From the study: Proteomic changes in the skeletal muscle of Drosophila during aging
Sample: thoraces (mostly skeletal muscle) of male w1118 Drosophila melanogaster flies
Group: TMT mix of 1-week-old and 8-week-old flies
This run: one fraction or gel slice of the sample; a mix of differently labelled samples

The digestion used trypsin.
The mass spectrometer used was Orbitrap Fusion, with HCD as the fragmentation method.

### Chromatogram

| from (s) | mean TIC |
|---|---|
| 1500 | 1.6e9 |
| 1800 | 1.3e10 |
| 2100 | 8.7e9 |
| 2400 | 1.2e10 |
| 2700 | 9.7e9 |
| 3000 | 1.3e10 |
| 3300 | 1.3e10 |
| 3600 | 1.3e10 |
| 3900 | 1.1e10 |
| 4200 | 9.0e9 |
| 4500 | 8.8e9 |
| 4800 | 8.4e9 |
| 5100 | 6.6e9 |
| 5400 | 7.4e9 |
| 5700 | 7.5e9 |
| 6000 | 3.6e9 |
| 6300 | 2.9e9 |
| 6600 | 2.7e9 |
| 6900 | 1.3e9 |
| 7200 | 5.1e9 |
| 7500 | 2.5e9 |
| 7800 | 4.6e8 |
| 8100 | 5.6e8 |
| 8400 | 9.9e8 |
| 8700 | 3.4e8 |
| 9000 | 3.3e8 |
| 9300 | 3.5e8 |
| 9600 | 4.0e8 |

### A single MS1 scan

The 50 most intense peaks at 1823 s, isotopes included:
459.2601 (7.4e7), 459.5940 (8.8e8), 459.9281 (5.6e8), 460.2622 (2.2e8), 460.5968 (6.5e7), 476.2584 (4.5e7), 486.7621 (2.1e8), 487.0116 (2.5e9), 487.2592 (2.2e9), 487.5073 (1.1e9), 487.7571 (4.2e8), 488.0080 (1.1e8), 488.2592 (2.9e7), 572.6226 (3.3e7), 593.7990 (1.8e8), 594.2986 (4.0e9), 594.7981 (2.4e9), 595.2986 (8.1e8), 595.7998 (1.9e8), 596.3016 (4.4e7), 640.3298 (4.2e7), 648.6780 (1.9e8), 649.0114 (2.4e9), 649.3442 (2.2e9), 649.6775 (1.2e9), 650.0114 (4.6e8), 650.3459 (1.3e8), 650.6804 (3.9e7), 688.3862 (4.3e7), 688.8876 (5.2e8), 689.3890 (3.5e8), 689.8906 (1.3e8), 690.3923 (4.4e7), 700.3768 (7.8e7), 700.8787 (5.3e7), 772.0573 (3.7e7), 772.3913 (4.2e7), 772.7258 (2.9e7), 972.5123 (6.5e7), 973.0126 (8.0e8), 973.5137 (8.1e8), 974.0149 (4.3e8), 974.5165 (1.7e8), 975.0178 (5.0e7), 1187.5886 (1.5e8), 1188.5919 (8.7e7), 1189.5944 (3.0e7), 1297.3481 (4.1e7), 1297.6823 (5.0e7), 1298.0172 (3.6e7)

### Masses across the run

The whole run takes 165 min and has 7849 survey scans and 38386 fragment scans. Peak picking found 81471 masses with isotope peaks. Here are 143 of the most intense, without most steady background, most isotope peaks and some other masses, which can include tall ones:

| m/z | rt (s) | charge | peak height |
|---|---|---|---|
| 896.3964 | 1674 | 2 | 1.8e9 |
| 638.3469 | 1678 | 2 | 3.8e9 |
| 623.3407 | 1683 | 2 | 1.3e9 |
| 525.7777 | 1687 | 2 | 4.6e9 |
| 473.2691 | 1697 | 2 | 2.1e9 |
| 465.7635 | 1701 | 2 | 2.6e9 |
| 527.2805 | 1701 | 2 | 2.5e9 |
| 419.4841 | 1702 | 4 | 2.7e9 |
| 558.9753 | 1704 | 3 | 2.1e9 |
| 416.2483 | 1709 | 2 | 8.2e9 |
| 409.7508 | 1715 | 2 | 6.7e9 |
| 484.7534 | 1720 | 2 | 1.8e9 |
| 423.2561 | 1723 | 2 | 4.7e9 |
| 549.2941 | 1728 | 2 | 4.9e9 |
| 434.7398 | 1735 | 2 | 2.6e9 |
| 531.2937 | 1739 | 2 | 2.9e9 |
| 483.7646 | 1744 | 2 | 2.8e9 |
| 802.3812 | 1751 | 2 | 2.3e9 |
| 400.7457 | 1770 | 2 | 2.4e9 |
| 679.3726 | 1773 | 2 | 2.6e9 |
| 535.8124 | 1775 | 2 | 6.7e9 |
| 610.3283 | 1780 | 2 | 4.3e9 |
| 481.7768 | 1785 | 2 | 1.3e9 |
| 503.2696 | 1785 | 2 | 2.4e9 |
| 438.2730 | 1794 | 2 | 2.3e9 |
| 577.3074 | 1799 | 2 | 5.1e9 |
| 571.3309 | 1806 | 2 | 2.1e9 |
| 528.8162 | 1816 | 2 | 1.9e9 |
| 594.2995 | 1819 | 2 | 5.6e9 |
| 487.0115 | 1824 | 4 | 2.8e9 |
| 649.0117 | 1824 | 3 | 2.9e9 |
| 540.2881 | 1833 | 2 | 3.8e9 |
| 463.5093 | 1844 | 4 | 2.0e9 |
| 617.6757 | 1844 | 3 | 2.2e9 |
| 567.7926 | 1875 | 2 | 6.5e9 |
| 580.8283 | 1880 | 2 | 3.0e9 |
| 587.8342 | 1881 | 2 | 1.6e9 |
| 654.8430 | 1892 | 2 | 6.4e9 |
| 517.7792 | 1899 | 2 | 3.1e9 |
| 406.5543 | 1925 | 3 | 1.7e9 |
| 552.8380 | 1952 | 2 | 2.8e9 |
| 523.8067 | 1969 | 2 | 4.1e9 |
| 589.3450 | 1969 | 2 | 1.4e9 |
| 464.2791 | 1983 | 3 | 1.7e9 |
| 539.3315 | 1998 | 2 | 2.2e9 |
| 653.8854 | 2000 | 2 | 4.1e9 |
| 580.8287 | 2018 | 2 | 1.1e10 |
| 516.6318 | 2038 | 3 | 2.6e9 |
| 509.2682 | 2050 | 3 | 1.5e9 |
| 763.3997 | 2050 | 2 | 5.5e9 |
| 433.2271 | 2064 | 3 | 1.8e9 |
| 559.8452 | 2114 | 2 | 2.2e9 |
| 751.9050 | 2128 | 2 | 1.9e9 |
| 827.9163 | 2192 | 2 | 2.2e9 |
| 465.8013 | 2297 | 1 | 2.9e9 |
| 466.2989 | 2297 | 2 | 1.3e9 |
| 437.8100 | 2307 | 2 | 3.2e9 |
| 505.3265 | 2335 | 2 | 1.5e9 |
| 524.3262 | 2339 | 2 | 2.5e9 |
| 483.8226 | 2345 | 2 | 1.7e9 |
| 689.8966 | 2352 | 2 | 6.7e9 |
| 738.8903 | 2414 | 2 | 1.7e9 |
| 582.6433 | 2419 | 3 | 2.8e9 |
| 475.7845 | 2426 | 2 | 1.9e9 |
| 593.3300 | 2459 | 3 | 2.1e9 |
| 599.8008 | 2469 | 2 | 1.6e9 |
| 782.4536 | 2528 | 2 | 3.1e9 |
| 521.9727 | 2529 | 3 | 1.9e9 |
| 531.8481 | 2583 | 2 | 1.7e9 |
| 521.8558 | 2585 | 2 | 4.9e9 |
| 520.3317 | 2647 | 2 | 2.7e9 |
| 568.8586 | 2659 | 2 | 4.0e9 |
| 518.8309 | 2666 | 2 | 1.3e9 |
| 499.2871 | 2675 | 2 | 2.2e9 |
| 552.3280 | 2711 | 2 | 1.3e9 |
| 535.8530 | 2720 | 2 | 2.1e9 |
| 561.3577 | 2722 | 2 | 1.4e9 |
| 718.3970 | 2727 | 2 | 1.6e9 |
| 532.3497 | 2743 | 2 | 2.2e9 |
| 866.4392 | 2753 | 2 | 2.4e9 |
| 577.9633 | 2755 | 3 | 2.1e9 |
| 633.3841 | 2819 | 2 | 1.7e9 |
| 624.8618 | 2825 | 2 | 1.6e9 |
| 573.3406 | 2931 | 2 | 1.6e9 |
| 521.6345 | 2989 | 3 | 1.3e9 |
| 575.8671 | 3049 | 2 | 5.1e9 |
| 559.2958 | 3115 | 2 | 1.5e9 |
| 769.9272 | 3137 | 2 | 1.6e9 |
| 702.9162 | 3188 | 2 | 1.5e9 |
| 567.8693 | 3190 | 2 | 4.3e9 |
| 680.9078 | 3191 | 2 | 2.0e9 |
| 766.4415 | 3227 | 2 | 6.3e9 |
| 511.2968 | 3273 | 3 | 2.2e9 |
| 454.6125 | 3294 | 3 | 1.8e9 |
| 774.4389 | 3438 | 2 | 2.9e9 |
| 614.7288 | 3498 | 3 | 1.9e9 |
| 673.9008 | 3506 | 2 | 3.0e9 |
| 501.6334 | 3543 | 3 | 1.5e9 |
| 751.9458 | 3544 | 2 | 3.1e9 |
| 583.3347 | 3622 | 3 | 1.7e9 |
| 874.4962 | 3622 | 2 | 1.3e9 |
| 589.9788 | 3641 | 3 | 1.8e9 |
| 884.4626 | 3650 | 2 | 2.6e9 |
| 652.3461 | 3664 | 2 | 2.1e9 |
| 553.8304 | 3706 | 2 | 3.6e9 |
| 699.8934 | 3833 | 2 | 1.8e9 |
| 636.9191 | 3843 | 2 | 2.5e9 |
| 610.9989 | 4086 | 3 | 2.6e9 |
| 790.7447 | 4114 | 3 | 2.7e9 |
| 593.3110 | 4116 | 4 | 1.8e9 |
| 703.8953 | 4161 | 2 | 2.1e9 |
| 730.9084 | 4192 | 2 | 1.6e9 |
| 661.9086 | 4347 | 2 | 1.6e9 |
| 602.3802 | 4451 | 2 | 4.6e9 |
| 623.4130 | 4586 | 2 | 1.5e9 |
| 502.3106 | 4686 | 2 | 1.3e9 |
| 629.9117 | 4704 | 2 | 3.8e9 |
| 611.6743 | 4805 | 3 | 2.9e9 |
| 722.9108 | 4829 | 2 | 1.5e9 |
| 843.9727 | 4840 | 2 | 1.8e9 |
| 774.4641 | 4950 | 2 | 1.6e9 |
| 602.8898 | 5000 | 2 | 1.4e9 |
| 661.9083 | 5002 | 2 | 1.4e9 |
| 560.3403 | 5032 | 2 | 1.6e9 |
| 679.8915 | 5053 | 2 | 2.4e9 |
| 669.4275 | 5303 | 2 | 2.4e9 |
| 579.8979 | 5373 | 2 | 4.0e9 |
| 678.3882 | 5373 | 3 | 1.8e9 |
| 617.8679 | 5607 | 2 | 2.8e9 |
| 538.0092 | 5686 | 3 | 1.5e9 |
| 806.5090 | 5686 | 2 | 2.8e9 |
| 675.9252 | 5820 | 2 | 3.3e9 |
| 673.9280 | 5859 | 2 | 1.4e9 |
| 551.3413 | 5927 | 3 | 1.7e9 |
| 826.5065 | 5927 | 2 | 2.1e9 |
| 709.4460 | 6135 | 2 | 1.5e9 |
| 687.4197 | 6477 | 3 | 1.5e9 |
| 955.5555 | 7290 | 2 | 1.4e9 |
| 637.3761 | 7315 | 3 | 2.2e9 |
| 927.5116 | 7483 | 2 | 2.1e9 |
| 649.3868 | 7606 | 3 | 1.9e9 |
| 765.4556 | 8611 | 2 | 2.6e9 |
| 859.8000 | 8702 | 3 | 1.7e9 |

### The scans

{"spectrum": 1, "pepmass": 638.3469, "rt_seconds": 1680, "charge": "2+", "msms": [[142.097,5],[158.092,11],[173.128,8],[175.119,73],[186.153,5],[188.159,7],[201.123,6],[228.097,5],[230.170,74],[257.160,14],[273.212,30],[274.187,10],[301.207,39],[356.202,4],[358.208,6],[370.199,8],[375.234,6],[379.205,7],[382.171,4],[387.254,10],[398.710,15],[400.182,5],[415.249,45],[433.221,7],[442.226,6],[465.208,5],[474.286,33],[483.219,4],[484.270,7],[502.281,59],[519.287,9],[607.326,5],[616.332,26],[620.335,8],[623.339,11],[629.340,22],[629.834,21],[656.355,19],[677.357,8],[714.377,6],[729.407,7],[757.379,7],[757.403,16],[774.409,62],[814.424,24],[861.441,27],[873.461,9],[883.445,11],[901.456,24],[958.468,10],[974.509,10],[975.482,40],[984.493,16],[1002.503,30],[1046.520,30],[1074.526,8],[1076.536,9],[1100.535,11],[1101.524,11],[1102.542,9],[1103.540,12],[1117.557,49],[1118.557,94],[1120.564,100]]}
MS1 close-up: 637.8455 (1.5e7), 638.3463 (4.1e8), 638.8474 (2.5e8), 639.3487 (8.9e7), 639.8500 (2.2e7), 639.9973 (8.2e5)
Sequence: [TMT6plex]-ANSPGTGSTVR (99%)
Fragment assignments:
175.119  y1
274.187  y2
375.234  y3
519.287  y5
620.335  y6
677.357  y7
774.409  y8
861.441  y9
975.482  y10
301.207  b1
415.249  b2
502.281  b3
656.355  b5
757.403  b6
814.424  b7
901.456  b8
1002.503  b9
158.092  y1-NH3
257.160  y2-NH3
358.208  y3-NH3
757.379  y8-NH3
484.270  b3-H2O
883.445  b8-H2O
984.493  b9-H2O
273.212  a1
387.254  a2
474.286  a3
729.407  a6
873.461  a8
974.509  a9
629.340  precursor-H2O^2
629.834  precursor-NH3^2
173.128  int(TV-CO)
201.123  int(TV)
400.182  int(PGTGS)
230.170  cleaved tag

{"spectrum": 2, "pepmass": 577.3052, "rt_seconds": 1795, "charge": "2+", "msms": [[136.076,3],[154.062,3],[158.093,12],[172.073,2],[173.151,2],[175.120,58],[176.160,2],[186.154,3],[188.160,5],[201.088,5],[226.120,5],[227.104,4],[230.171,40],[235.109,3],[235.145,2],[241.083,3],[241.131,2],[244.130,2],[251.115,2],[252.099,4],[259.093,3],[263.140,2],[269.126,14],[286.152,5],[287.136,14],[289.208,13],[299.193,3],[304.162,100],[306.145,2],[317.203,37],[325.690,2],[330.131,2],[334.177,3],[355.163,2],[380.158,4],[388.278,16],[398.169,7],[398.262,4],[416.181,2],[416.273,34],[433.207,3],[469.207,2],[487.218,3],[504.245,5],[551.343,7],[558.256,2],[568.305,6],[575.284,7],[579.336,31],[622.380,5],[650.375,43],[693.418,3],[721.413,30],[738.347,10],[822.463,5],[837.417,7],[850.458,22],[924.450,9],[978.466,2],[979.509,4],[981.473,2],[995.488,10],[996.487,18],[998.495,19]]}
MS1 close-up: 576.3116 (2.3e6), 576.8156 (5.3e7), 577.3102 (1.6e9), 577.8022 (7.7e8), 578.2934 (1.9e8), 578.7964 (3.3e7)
Sequence: [TMT6plex]-SVYAAEER (99%)
Fragment assignments:
175.120  y1
304.162  y2
433.207  y3
504.245  y4
575.284  y5
738.347  y6
837.417  y7
317.203  b1
416.273  b2
579.336  b3
650.375  b4
721.413  b5
850.458  b6
979.509  b7
158.093  y1-NH3
286.152  y2-H2O
287.136  y2-NH3
416.181  y3-NH3
487.218  y4-NH3
558.256  y5-NH3
398.262  b2-H2O
289.208  a1
388.278  a2
551.343  a3
622.380  a4
693.418  a5
822.463  a6
568.305  precursor-H2O^2
201.088  int(AE)
235.109  int(YA)
235.145  int(VY-CO)
241.083  int(EE-H2O)
259.093  int(EE)
263.140  int(VY)
306.145  int(YAA)
330.131  int(AEE)
334.177  int(VYA)
136.076  Y immonium
230.171  cleaved tag

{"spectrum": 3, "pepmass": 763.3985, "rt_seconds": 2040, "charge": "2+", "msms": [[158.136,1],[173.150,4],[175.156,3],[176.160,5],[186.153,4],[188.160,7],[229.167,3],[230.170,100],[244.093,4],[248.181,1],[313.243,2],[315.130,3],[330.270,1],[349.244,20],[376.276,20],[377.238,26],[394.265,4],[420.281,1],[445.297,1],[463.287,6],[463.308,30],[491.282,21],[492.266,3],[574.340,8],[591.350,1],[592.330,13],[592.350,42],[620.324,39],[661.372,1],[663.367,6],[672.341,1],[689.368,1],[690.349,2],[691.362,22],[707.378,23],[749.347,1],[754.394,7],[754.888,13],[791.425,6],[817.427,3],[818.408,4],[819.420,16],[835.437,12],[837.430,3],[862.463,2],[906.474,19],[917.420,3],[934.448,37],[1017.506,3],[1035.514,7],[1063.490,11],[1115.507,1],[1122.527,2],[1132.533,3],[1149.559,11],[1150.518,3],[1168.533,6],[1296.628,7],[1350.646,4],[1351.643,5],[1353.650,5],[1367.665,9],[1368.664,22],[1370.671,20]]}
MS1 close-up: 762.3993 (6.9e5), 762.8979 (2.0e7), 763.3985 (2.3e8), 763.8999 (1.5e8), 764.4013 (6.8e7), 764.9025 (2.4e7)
Sequence: [TMT6plex]-FNEAQDESK[TMT6plex] (99%)
Fragment assignments:
376.276  y1
463.308  y2
592.350  y3
707.378  y4
835.437  y5
906.474  y6
1035.514  y7
1149.559  y8
377.238  b1
491.282  b2
620.324  b3
691.362  b4
819.420  b5
934.448  b6
1063.490  b7
1150.518  b8
445.297  y2-H2O
574.340  y3-H2O
689.368  y4-H2O
690.349  y4-NH3
817.427  y5-H2O
818.408  y5-NH3
1017.506  y7-H2O
917.420  b6-NH3
349.244  a1
463.287  a2
592.330  a3
663.367  a4
791.425  a5
1122.527  a8
754.394  precursor-H2O^2
754.888  precursor-NH3^2
244.093  int(NE)
315.130  int(NEA)
230.170  cleaved tag

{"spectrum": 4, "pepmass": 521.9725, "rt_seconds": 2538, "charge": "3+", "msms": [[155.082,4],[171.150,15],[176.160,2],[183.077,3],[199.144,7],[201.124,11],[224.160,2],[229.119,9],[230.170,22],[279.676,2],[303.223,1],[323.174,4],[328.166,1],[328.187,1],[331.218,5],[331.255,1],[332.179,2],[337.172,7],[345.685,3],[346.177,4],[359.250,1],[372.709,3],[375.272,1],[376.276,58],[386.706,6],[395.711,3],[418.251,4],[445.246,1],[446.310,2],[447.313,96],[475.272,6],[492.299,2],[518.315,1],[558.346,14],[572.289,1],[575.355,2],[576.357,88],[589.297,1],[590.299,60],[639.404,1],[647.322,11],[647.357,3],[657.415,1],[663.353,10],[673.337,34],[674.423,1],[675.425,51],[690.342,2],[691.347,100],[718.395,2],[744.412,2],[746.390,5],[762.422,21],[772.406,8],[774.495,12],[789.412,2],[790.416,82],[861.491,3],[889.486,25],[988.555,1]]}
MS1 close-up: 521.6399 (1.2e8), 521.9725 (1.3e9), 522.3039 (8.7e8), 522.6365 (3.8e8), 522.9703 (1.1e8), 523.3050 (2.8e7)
Sequence: [TMT6plex]-TSGDTVVVEAK[TMT6plex] (99%)
Fragment assignments:
376.276  y1
447.313  y2
224.160  y2^2
576.357  y3
675.425  y4
774.495  y5
331.218  b1
418.251  b2
475.272  b3
590.299  b4
691.347  b5
790.416  b6
889.486  b7
988.555  b8
359.250  y1-NH3
558.346  y3-H2O
279.676  y3-H2O^2
657.415  y4-H2O
572.289  b4-H2O
673.337  b5-H2O
772.406  b6-H2O
303.223  a1
663.353  a5
762.422  a6
861.491  a7
171.150  int(VV-CO)
199.144  int(VV)
201.124  int(TV)
229.119  int(VE)
328.187  int(VVE)
230.170  cleaved tag

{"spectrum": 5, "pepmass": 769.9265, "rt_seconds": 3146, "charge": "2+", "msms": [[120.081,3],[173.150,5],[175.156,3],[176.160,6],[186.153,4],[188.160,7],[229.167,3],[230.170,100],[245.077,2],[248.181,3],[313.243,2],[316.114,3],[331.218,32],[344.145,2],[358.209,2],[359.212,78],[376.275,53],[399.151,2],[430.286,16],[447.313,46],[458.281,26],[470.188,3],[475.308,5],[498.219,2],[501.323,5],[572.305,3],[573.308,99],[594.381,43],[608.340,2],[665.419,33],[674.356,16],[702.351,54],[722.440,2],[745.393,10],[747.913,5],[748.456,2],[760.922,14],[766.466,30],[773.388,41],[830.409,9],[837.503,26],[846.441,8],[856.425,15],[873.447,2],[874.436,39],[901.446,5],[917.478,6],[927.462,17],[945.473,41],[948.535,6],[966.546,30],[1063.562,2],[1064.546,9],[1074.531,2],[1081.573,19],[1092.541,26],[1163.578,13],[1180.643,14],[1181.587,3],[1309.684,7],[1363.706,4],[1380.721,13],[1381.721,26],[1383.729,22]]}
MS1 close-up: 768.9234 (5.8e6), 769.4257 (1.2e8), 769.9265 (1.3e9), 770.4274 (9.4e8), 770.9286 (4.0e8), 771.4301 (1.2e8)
Sequence: [TMT6plex]-EVDEATAFAK[TMT6plex] (99%)
Fragment assignments:
376.275  y1
447.313  y2
594.381  y3
665.419  y4
766.466  y5
837.503  y6
966.546  y7
1081.573  y8
1180.643  y9
359.212  b1
458.281  b2
573.308  b3
702.351  b4
773.388  b5
874.436  b6
945.473  b7
1092.541  b8
1163.578  b9
748.456  y5-H2O
948.535  y7-H2O
1063.562  y8-H2O
1064.546  y8-NH3
856.425  b6-H2O
927.462  b7-H2O
1074.531  b8-H2O
331.218  a1
430.286  a2
674.356  a4
745.393  a5
846.441  a6
917.478  a7
760.922  precursor-H2O^2
245.077  int(DE)
316.114  int(DEA)
344.145  int(VDE)
120.081  F immonium
230.170  cleaved tag

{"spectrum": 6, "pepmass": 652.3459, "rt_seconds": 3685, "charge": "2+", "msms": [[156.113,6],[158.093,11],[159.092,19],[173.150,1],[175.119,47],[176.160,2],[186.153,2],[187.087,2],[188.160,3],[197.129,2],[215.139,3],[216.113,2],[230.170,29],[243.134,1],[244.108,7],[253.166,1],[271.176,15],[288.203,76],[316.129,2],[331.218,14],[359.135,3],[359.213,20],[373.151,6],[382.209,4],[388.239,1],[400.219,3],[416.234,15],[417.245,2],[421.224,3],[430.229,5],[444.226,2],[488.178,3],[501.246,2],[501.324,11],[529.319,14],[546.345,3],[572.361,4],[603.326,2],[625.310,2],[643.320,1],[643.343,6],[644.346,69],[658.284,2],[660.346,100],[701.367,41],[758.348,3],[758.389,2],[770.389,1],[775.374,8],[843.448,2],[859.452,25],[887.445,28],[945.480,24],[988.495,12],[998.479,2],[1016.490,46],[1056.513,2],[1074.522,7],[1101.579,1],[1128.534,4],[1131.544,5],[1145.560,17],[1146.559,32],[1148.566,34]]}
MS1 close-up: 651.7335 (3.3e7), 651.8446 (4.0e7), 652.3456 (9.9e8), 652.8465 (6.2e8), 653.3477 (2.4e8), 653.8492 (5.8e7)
Sequence: [TMT6plex]-EGIDGWEIR (99%)
Fragment assignments:
175.119  y1
288.203  y2
417.245  y3
603.326  y4
660.346  y5
775.374  y6
945.480  y8
359.213  b1
416.234  b2
529.319  b3
644.346  b4
701.367  b5
887.445  b6
1016.490  b7
158.093  y1-NH3
271.176  y2-NH3
400.219  y3-NH3
643.320  y5-NH3
758.348  y6-NH3
998.479  b7-H2O
331.218  a1
388.239  a2
501.324  a3
859.452  a6
988.495  a7
643.343  precursor-H2O^2
215.139  int(EI-CO)
216.113  int(GW-CO)
243.134  int(EI)
244.108  int(GW)
316.129  int(WE)
359.135  int(DGW)
373.151  int(GWE)
488.178  int(DGWE)
159.092  W immonium
230.170  cleaved tag

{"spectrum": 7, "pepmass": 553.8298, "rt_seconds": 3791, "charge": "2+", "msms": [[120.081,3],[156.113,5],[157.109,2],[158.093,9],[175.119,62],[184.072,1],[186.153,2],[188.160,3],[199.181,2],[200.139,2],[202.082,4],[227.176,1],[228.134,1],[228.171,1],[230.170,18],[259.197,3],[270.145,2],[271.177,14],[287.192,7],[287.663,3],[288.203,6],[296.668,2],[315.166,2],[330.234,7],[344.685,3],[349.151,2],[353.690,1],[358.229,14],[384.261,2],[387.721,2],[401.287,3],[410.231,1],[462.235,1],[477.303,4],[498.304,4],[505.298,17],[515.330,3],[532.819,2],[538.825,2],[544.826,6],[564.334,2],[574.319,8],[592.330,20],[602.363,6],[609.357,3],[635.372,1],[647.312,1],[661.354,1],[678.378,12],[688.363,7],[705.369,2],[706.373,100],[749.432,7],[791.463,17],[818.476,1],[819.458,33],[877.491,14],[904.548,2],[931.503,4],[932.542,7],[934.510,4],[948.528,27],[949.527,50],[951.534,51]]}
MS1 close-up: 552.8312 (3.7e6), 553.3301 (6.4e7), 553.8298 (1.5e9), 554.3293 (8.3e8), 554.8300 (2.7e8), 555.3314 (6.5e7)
Sequence: [TMT6plex]-GAFSNILR (99%)
Fragment assignments:
175.119  y1
288.203  y2
401.287  y3
515.330  y4
602.363  y5
749.432  y6
287.192  b1
358.229  b2
505.298  b3
592.330  b4
706.373  b5
819.458  b6
932.542  b7
157.109  y1-H2O
158.093  y1-NH3
271.177  y2-NH3
384.261  y3-NH3
498.304  y4-NH3
574.319  b4-H2O
688.363  b5-H2O
259.197  a1
330.234  a2
477.303  a3
564.334  a4
678.378  a5
791.463  a6
904.548  a7
544.826  precursor-H2O^2
184.072  int(SN-H2O)
199.181  int(IL-CO)
200.139  int(NI-CO)
202.082  int(SN)
227.176  int(IL)
228.134  int(NI)
315.166  int(SNI)
349.151  int(FSN)
462.235  int(FSNI)
120.081  F immonium
230.170  cleaved tag

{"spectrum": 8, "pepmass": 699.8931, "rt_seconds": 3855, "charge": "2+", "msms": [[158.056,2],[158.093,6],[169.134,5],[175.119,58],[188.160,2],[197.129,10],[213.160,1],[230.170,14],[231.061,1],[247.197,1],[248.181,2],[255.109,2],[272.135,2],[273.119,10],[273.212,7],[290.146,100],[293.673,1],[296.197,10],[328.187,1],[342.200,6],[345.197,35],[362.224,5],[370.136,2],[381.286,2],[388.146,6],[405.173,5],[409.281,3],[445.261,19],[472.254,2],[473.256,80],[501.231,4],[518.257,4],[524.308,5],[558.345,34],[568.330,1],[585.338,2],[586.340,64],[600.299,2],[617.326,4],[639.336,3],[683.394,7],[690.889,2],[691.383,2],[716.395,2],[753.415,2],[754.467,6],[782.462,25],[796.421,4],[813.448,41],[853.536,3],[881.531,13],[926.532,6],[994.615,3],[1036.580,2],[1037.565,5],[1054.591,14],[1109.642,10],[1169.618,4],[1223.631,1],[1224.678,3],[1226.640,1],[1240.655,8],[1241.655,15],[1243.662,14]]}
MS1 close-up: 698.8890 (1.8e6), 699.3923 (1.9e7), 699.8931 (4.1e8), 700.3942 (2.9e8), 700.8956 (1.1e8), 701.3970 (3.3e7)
Sequence: [TMT6plex]-DQIPVVLDDR (99%)
Fragment assignments:
175.119  y1
290.146  y2
405.173  y3
518.257  y4
617.326  y5
716.395  y6
813.448  y7
926.532  y8
1054.591  y9
345.197  b1
473.256  b2
586.340  b3
683.394  b4
782.462  b5
881.531  b6
994.615  b7
1109.642  b8
1224.678  b9
158.093  y1-NH3
272.135  y2-H2O
273.119  y2-NH3
388.146  y3-NH3
501.231  y4-NH3
600.299  y5-NH3
796.421  y7-NH3
1036.580  y9-H2O
1037.565  y9-NH3
568.330  b3-H2O
445.261  a2
558.345  a3
754.467  a5
853.536  a6
690.889  precursor-H2O^2
691.383  precursor-NH3^2
169.134  int(PV-CO)
197.129  int(PV)
213.160  int(VL)
231.061  int(DD)
296.197  int(PVV)
328.187  int(VLD)
409.281  int(IPVV)
524.308  int(PVVLD)
639.336  int(PVVLDD)
230.170  cleaved tag

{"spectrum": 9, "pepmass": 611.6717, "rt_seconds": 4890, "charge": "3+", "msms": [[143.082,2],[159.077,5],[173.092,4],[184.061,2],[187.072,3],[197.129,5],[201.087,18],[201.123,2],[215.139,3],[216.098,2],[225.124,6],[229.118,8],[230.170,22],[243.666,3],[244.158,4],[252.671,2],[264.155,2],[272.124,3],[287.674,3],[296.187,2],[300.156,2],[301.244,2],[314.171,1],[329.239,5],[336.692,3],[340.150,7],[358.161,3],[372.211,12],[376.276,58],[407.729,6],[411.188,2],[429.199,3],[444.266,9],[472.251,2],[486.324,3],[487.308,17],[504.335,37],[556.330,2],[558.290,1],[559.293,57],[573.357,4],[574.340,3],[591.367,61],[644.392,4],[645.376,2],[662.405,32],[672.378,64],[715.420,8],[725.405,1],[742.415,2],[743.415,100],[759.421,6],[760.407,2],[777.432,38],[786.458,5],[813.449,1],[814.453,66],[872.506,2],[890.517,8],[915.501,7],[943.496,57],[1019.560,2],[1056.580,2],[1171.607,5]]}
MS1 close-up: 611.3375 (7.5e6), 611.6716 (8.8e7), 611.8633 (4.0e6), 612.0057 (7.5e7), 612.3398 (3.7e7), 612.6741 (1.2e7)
Sequence: [TMT6plex]-VDDLAAELDASQK[TMT6plex] (99%)
Fragment assignments:
376.276  y1
504.335  y2
252.671  y2^2
591.367  y3
296.187  y3^2
662.405  y4
777.432  y5
890.517  y6
1019.560  y7
329.239  b1
444.266  b2
559.293  b3
672.378  b4
743.415  b5
814.453  b6
943.496  b7
1056.580  b8
1171.607  b9
486.324  y2-H2O
487.308  y2-NH3
244.158  y2-NH3^2
573.357  y3-H2O
574.340  y3-NH3
287.674  y3-NH3^2
644.392  y4-H2O
645.376  y4-NH3
759.421  y5-H2O
760.407  y5-NH3
872.506  y6-H2O
725.405  b5-H2O
301.244  a1
715.420  a5
786.458  a6
915.501  a7
143.082  int(AA)
159.077  int(AS)
173.092  int(AE-CO)
187.072  int(DA)
201.087  int(AE)
201.123  int(DL-CO)
216.098  int(SQ)
229.118  int(DL)
272.124  int(AAE)
300.156  int(DLA)
314.171  int(AEL)
340.150  int(ELD-H2O)
358.161  int(ELD)
429.199  int(AELD)
230.170  cleaved tag

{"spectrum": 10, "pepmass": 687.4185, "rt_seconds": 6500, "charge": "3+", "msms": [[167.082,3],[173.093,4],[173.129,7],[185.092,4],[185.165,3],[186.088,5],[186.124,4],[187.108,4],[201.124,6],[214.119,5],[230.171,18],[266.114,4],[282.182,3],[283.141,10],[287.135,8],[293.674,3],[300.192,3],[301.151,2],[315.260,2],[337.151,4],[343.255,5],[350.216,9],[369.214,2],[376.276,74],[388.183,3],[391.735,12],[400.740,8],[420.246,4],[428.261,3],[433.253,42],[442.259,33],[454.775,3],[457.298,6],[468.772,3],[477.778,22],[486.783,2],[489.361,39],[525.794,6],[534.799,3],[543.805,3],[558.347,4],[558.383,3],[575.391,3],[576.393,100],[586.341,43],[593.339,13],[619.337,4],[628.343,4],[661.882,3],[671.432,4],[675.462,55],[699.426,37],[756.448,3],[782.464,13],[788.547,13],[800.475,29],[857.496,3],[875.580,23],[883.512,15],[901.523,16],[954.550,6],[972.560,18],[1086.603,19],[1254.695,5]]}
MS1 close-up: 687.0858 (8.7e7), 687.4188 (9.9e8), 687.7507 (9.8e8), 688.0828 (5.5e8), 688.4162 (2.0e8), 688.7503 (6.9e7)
Sequence: [TMT6plex]-INELTTANVSLVSIK[TMT6plex] (99%)
Fragment assignments:
376.276  y1
489.361  y2
576.393  y3
675.462  y4
788.547  y5
875.580  y6
343.255  b1
457.298  b2
586.341  b3
699.426  b4
800.475  b5
901.523  b6
972.560  b7
1086.603  b8
558.383  y3-H2O
782.464  b5-H2O
883.512  b6-H2O
954.550  b7-H2O
1254.695  b10-H2O
315.260  a1
558.347  a3
671.432  a4
173.093  int(TA)
173.129  int(SL-CO)
186.088  int(AN)
186.124  int(NV-CO)
187.108  int(VS)
201.124  int(SL)
214.119  int(NV)
282.182  int(VSL-H2O)
283.141  int(NVS-H2O)
287.135  int(TAN)
300.192  int(VSL)
301.151  int(NVS)
388.183  int(TTAN)
230.171  cleaved tag

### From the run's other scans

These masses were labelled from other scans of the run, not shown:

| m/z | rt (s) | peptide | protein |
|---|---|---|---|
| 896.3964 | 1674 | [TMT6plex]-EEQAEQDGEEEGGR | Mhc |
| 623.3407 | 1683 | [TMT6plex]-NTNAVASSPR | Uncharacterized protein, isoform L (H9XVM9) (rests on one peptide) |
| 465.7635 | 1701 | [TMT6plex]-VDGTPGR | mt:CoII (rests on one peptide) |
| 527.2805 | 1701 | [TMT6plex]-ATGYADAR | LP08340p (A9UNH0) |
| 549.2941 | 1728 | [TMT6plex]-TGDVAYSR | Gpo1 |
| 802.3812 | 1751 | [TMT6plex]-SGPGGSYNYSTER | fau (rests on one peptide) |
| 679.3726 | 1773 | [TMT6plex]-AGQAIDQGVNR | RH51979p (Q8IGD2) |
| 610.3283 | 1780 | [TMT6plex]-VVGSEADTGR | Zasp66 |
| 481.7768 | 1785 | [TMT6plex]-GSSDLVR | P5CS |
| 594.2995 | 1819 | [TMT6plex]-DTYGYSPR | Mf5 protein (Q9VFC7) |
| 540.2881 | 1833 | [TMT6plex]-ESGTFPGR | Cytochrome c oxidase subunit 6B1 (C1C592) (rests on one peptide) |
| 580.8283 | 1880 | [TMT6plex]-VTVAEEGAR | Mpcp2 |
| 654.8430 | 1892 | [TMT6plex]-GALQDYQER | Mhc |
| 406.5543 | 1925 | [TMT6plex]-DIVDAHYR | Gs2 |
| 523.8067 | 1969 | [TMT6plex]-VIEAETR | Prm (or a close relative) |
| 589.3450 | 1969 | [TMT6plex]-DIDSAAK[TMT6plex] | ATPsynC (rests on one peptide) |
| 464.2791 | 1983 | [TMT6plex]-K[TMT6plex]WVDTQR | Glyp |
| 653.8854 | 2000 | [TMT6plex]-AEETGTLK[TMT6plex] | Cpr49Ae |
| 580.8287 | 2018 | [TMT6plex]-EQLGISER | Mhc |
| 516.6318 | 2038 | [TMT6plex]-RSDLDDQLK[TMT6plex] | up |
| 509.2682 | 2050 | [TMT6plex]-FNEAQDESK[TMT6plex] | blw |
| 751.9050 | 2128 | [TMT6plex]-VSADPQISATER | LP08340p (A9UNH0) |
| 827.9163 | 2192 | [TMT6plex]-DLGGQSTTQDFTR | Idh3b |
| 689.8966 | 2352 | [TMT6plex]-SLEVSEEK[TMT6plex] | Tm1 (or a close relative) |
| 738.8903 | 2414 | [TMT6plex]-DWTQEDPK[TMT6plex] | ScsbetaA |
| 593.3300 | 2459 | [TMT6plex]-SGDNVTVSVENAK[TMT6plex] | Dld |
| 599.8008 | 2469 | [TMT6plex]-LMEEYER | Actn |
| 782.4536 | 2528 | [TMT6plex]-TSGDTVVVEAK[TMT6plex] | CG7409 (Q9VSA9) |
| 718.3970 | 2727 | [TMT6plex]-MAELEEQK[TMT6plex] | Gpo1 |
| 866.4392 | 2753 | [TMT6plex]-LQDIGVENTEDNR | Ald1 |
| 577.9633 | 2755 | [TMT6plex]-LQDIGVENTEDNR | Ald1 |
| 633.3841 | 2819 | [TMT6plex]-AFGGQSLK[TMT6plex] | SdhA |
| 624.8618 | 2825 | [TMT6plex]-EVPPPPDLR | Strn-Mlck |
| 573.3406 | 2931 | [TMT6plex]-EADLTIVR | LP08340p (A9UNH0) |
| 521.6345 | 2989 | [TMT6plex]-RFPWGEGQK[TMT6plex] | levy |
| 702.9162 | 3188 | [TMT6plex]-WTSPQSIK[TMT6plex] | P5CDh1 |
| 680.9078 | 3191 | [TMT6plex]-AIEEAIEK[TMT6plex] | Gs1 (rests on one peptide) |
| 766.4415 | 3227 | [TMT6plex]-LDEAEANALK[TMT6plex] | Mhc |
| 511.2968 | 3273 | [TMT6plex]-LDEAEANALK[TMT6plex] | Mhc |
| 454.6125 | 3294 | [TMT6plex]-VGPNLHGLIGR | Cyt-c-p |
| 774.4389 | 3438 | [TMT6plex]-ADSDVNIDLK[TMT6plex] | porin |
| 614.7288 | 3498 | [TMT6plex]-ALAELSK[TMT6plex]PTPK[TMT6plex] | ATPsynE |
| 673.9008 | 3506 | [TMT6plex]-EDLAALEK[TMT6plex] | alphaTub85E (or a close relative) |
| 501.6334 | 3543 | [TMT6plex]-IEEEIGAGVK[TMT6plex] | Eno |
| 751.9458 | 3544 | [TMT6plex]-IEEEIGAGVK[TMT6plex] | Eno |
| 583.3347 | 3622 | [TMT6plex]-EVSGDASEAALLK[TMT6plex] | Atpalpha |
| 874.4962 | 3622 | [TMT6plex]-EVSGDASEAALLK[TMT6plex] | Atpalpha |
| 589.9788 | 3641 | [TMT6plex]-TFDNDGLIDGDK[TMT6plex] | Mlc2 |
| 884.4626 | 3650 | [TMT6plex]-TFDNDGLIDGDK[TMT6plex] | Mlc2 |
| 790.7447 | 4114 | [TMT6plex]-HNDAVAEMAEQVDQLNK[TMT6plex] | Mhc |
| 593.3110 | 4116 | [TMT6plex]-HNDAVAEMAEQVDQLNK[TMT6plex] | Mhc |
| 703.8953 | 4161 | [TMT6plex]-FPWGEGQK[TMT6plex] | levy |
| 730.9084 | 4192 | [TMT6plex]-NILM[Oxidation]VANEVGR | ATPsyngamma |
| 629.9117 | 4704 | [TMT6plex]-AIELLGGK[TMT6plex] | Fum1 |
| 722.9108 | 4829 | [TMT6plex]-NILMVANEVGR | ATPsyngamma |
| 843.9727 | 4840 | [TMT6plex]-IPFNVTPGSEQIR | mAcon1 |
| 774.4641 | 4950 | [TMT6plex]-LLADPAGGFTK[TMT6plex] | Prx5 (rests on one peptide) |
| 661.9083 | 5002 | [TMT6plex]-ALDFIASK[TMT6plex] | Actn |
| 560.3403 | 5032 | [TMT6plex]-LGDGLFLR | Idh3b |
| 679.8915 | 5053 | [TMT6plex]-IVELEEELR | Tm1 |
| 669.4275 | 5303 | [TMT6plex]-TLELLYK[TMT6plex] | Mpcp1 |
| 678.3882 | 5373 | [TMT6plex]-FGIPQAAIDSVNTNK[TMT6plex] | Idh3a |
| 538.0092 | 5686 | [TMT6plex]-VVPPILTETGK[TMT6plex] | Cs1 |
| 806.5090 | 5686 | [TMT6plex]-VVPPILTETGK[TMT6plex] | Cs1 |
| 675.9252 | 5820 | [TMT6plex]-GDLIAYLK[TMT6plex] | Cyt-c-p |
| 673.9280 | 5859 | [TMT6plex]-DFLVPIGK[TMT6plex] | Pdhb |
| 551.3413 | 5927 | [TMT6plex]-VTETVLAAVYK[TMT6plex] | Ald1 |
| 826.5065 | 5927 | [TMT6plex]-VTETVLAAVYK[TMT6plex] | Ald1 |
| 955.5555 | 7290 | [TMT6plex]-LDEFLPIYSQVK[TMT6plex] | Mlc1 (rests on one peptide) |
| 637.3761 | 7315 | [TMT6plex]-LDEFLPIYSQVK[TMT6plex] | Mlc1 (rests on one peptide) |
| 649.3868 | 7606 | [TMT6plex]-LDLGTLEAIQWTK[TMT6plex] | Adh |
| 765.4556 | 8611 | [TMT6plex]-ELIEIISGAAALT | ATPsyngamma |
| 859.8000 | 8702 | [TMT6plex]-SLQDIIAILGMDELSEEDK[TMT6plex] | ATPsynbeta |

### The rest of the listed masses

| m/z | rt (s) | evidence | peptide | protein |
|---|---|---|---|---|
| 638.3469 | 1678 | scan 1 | [TMT6plex]-ANSPGTGSTVR | apolpp |
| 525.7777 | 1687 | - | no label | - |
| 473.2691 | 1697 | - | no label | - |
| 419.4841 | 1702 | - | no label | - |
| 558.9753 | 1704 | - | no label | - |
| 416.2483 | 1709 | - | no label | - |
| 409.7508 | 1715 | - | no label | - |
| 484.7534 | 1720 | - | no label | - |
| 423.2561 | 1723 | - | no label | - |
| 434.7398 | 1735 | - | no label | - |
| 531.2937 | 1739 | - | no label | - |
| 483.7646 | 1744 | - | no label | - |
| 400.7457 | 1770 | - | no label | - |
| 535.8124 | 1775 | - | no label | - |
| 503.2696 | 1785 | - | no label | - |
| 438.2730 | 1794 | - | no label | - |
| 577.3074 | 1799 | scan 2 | [TMT6plex]-SVYAAEER | Mlp84B (or a close relative) |
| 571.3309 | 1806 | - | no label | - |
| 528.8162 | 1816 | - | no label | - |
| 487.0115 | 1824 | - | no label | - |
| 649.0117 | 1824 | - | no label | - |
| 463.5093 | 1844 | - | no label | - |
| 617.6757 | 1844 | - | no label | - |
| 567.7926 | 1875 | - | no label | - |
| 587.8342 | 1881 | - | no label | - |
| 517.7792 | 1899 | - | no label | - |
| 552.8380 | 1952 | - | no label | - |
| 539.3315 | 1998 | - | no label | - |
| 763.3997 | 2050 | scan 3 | [TMT6plex]-FNEAQDESK[TMT6plex] | blw |
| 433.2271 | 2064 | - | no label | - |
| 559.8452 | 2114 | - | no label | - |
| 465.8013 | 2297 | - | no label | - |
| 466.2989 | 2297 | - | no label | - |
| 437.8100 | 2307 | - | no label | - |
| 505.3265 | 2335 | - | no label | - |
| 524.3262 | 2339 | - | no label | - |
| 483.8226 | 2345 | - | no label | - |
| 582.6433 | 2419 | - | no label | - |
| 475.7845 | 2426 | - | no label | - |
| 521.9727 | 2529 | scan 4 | [TMT6plex]-TSGDTVVVEAK[TMT6plex] | CG7409 (Q9VSA9) |
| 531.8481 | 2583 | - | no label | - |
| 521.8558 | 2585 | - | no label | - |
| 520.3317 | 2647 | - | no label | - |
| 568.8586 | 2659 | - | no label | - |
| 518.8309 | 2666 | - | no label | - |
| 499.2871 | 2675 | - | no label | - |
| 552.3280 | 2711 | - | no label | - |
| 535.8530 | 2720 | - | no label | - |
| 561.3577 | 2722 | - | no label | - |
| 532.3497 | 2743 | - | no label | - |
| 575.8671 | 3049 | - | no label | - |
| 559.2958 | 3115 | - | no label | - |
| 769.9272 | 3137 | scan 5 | [TMT6plex]-EVDEATAFAK[TMT6plex] | Pdha1 |
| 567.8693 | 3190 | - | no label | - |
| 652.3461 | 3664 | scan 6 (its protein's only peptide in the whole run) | [TMT6plex]-EGIDGWEIR | COX5A (rests on one peptide) |
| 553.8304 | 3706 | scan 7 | [TMT6plex]-GAFSNILR | sesB |
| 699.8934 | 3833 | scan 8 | [TMT6plex]-DQIPVVLDDR | Strn-Mlck |
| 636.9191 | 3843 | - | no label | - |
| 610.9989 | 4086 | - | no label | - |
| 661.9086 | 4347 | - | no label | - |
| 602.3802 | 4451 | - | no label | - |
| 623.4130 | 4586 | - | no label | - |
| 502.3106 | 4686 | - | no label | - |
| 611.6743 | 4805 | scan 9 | [TMT6plex]-VDDLAAELDASQK[TMT6plex] | Mhc |
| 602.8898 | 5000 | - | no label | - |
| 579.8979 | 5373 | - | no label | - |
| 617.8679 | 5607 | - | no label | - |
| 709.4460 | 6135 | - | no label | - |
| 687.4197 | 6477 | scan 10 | [TMT6plex]-INELTTANVSLVSIK[TMT6plex] | Prm |
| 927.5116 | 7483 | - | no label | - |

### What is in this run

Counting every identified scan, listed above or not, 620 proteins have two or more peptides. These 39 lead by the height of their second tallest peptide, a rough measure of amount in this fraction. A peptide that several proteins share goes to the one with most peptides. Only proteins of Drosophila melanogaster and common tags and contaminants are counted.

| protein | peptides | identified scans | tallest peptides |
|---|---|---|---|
| Myosin heavy chain, muscle (Mhc, P05661) | 46 | 370 | 1.1e10 6.4e9 6.3e9 |
| Tropomyosin-1, isoforms 33/34 (Tm1, P49455) | 5 | 34 | 6.7e9 2.4e9 4.9e7 |
| Fructose-bisphosphate aldolase (Ald1, P07764) | 5 | 43 | 2.4e9 2.1e9 1.8e7 |
| LP08340p (A9UNH0) | 3 | 10 | 2.5e9 1.9e9 1.6e9 |
| Cytochrome c-2 (Cyt-c-p, P84029) | 2 | 34 | 3.3e9 1.8e9 |
| Glycerol-3-phosphate dehydrogenase (Gpo1, Q7K569) | 5 | 70 | 4.9e9 1.6e9 8.4e8 |
| ATP synthase subunit gamma, mitochondrial (ATPsyngamma, O01666) | 3 | 69 | 2.6e9 1.6e9 7.6e7 |
| Stretchin-Mlck, isoform R (Strn-Mlck, A1ZA73) | 10 | 55 | 1.8e9 1.6e9 9.8e8 |
| Isocitric dehydrogenase subunit beta (Idh3b, Q9VD58) | 3 | 18 | 2.2e9 1.6e9 5.6e7 |
| Sodium/potassium-transporting ATPase subunit alpha (Atpalpha, P13607) | 4 | 121 | 1.7e9 1.5e9 4.5e8 |
| Paramyosin, short form (Prm, P35416) | 10 | 61 | 4.1e9 1.5e9 1.1e9 |
| Alpha-actinin, sarcomeric (Actn, P18091) | 6 | 37 | 1.6e9 1.4e9 7.0e8 |
| Levy, isoform A (levy, Q9W1N3) | 2 | 14 | 2.1e9 1.3e9 |
| ATP synthase subunit beta, mitochondrial (ATPsynbeta, Q05825) | 9 | 177 | 1.7e9 1.2e9 7.3e8 |
| 14-3-3 protein zeta (14-3-3zeta, P29310) | 4 | 24 | 1.2e9 9.6e8 9.0e8 |
| ATP synthase subunit O, mitochondrial (ATPsynO, Q24439) | 3 | 16 | 1.2e9 8.8e8 1.6e7 |
| RH51979p (CG1648, Q8IGD2) | 3 | 8 | 2.6e9 8.2e8 9.6e7 |
| Probable isocitrate dehydrogenase [NAD] subunit alpha, mitochondrial (Idh3a, Q9VWH4) | 8 | 40 | 1.8e9 8.0e8 1.1e8 |
| Delta-1-pyrroline-5-carboxylate synthase (P5CS, Q9VNW6) | 7 | 9 | 1.3e9 7.9e8 2.3e7 |
| Apolipophorins (apolpp, Q9V496) | 22 | 57 | 3.8e9 7.4e8 6.3e8 |
| Protein Obscurin (Obsc, A8DYP0) | 12 | 33 | 9.0e8 7.4e8 4.8e8 |
| Complex I-49kD (ND-49, Q9V4E0) | 3 | 25 | 7.8e8 6.6e8 4.6e6 |
| Chitinase-like protein Idgf4 (Idgf4, Q9W303) | 7 | 15 | 8.0e8 6.6e8 3.1e8 |
| MICOS complex subunit Mic60 (Mitofilin, P91928) | 3 | 13 | 6.8e8 6.5e8 4.7e8 |
| Hulk, isoform F (hlk, E1JGY6) | 7 | 44 | 7.4e8 6.2e8 1.1e8 |
| Alcohol dehydrogenase (Adh, P00334) | 5 | 52 | 1.9e9 5.7e8 7.5e6 |
| alanine transaminase (Alat, Q9VYD9) | 4 | 36 | 1.0e9 5.7e8 1.2e8 |
| Tubulin alpha-2 chain (alphaTub85E, P06604) (or a close relative) | 4 | 20 | 3.0e9 5.5e8 1.8e7 |
| Uncharacterized protein CG45076 (CG45076, C0HK92) | 5 | 12 | 1.1e9 5.2e8 4.5e8 |
| Spectrin alpha chain (alpha-Spec, P13395) | 14 | 29 | 5.3e8 5.0e8 3.0e8 |
| Titin (sls, Q9I7U4) | 43 | 150 | 5.2e8 4.9e8 4.5e8 |
| Heat shock 70 kDa protein cognate 5 (Hsc70-5, P29845) | 5 | 27 | 5.3e8 4.6e8 1.9e8 |
| Multifunctional fusion protein (P5CDh1, Q8T3P0) | 2 | 12 | 1.5e9 4.4e8 |
| Glycogen phosphorylase (Glyp, Q9XTL9) | 9 | 80 | 1.7e9 4.3e8 4.7e7 |
| Fatty acid-binding protein, muscle (fabp, Q8INK3) | 2 | 14 | 1.3e9 4.2e8 |
| Voltage-dependent anion-selective channel (porin, Q94920) | 6 | 34 | 2.9e9 4.1e8 1.0e8 |
| Actin, larval muscle (Act79B, P02574) | 7 | 14 | 6.4e8 4.1e8 1.1e7 |
| ATP synthase subunit alpha, mitochondrial (blw, P35381) | 7 | 28 | 5.5e9 3.4e8 3.2e7 |
| dihydrolipoyllysine-residue acetyltransferase (Dlat, Q9VM14) | 6 | 54 | 9.1e8 3.2e8 1.3e8 |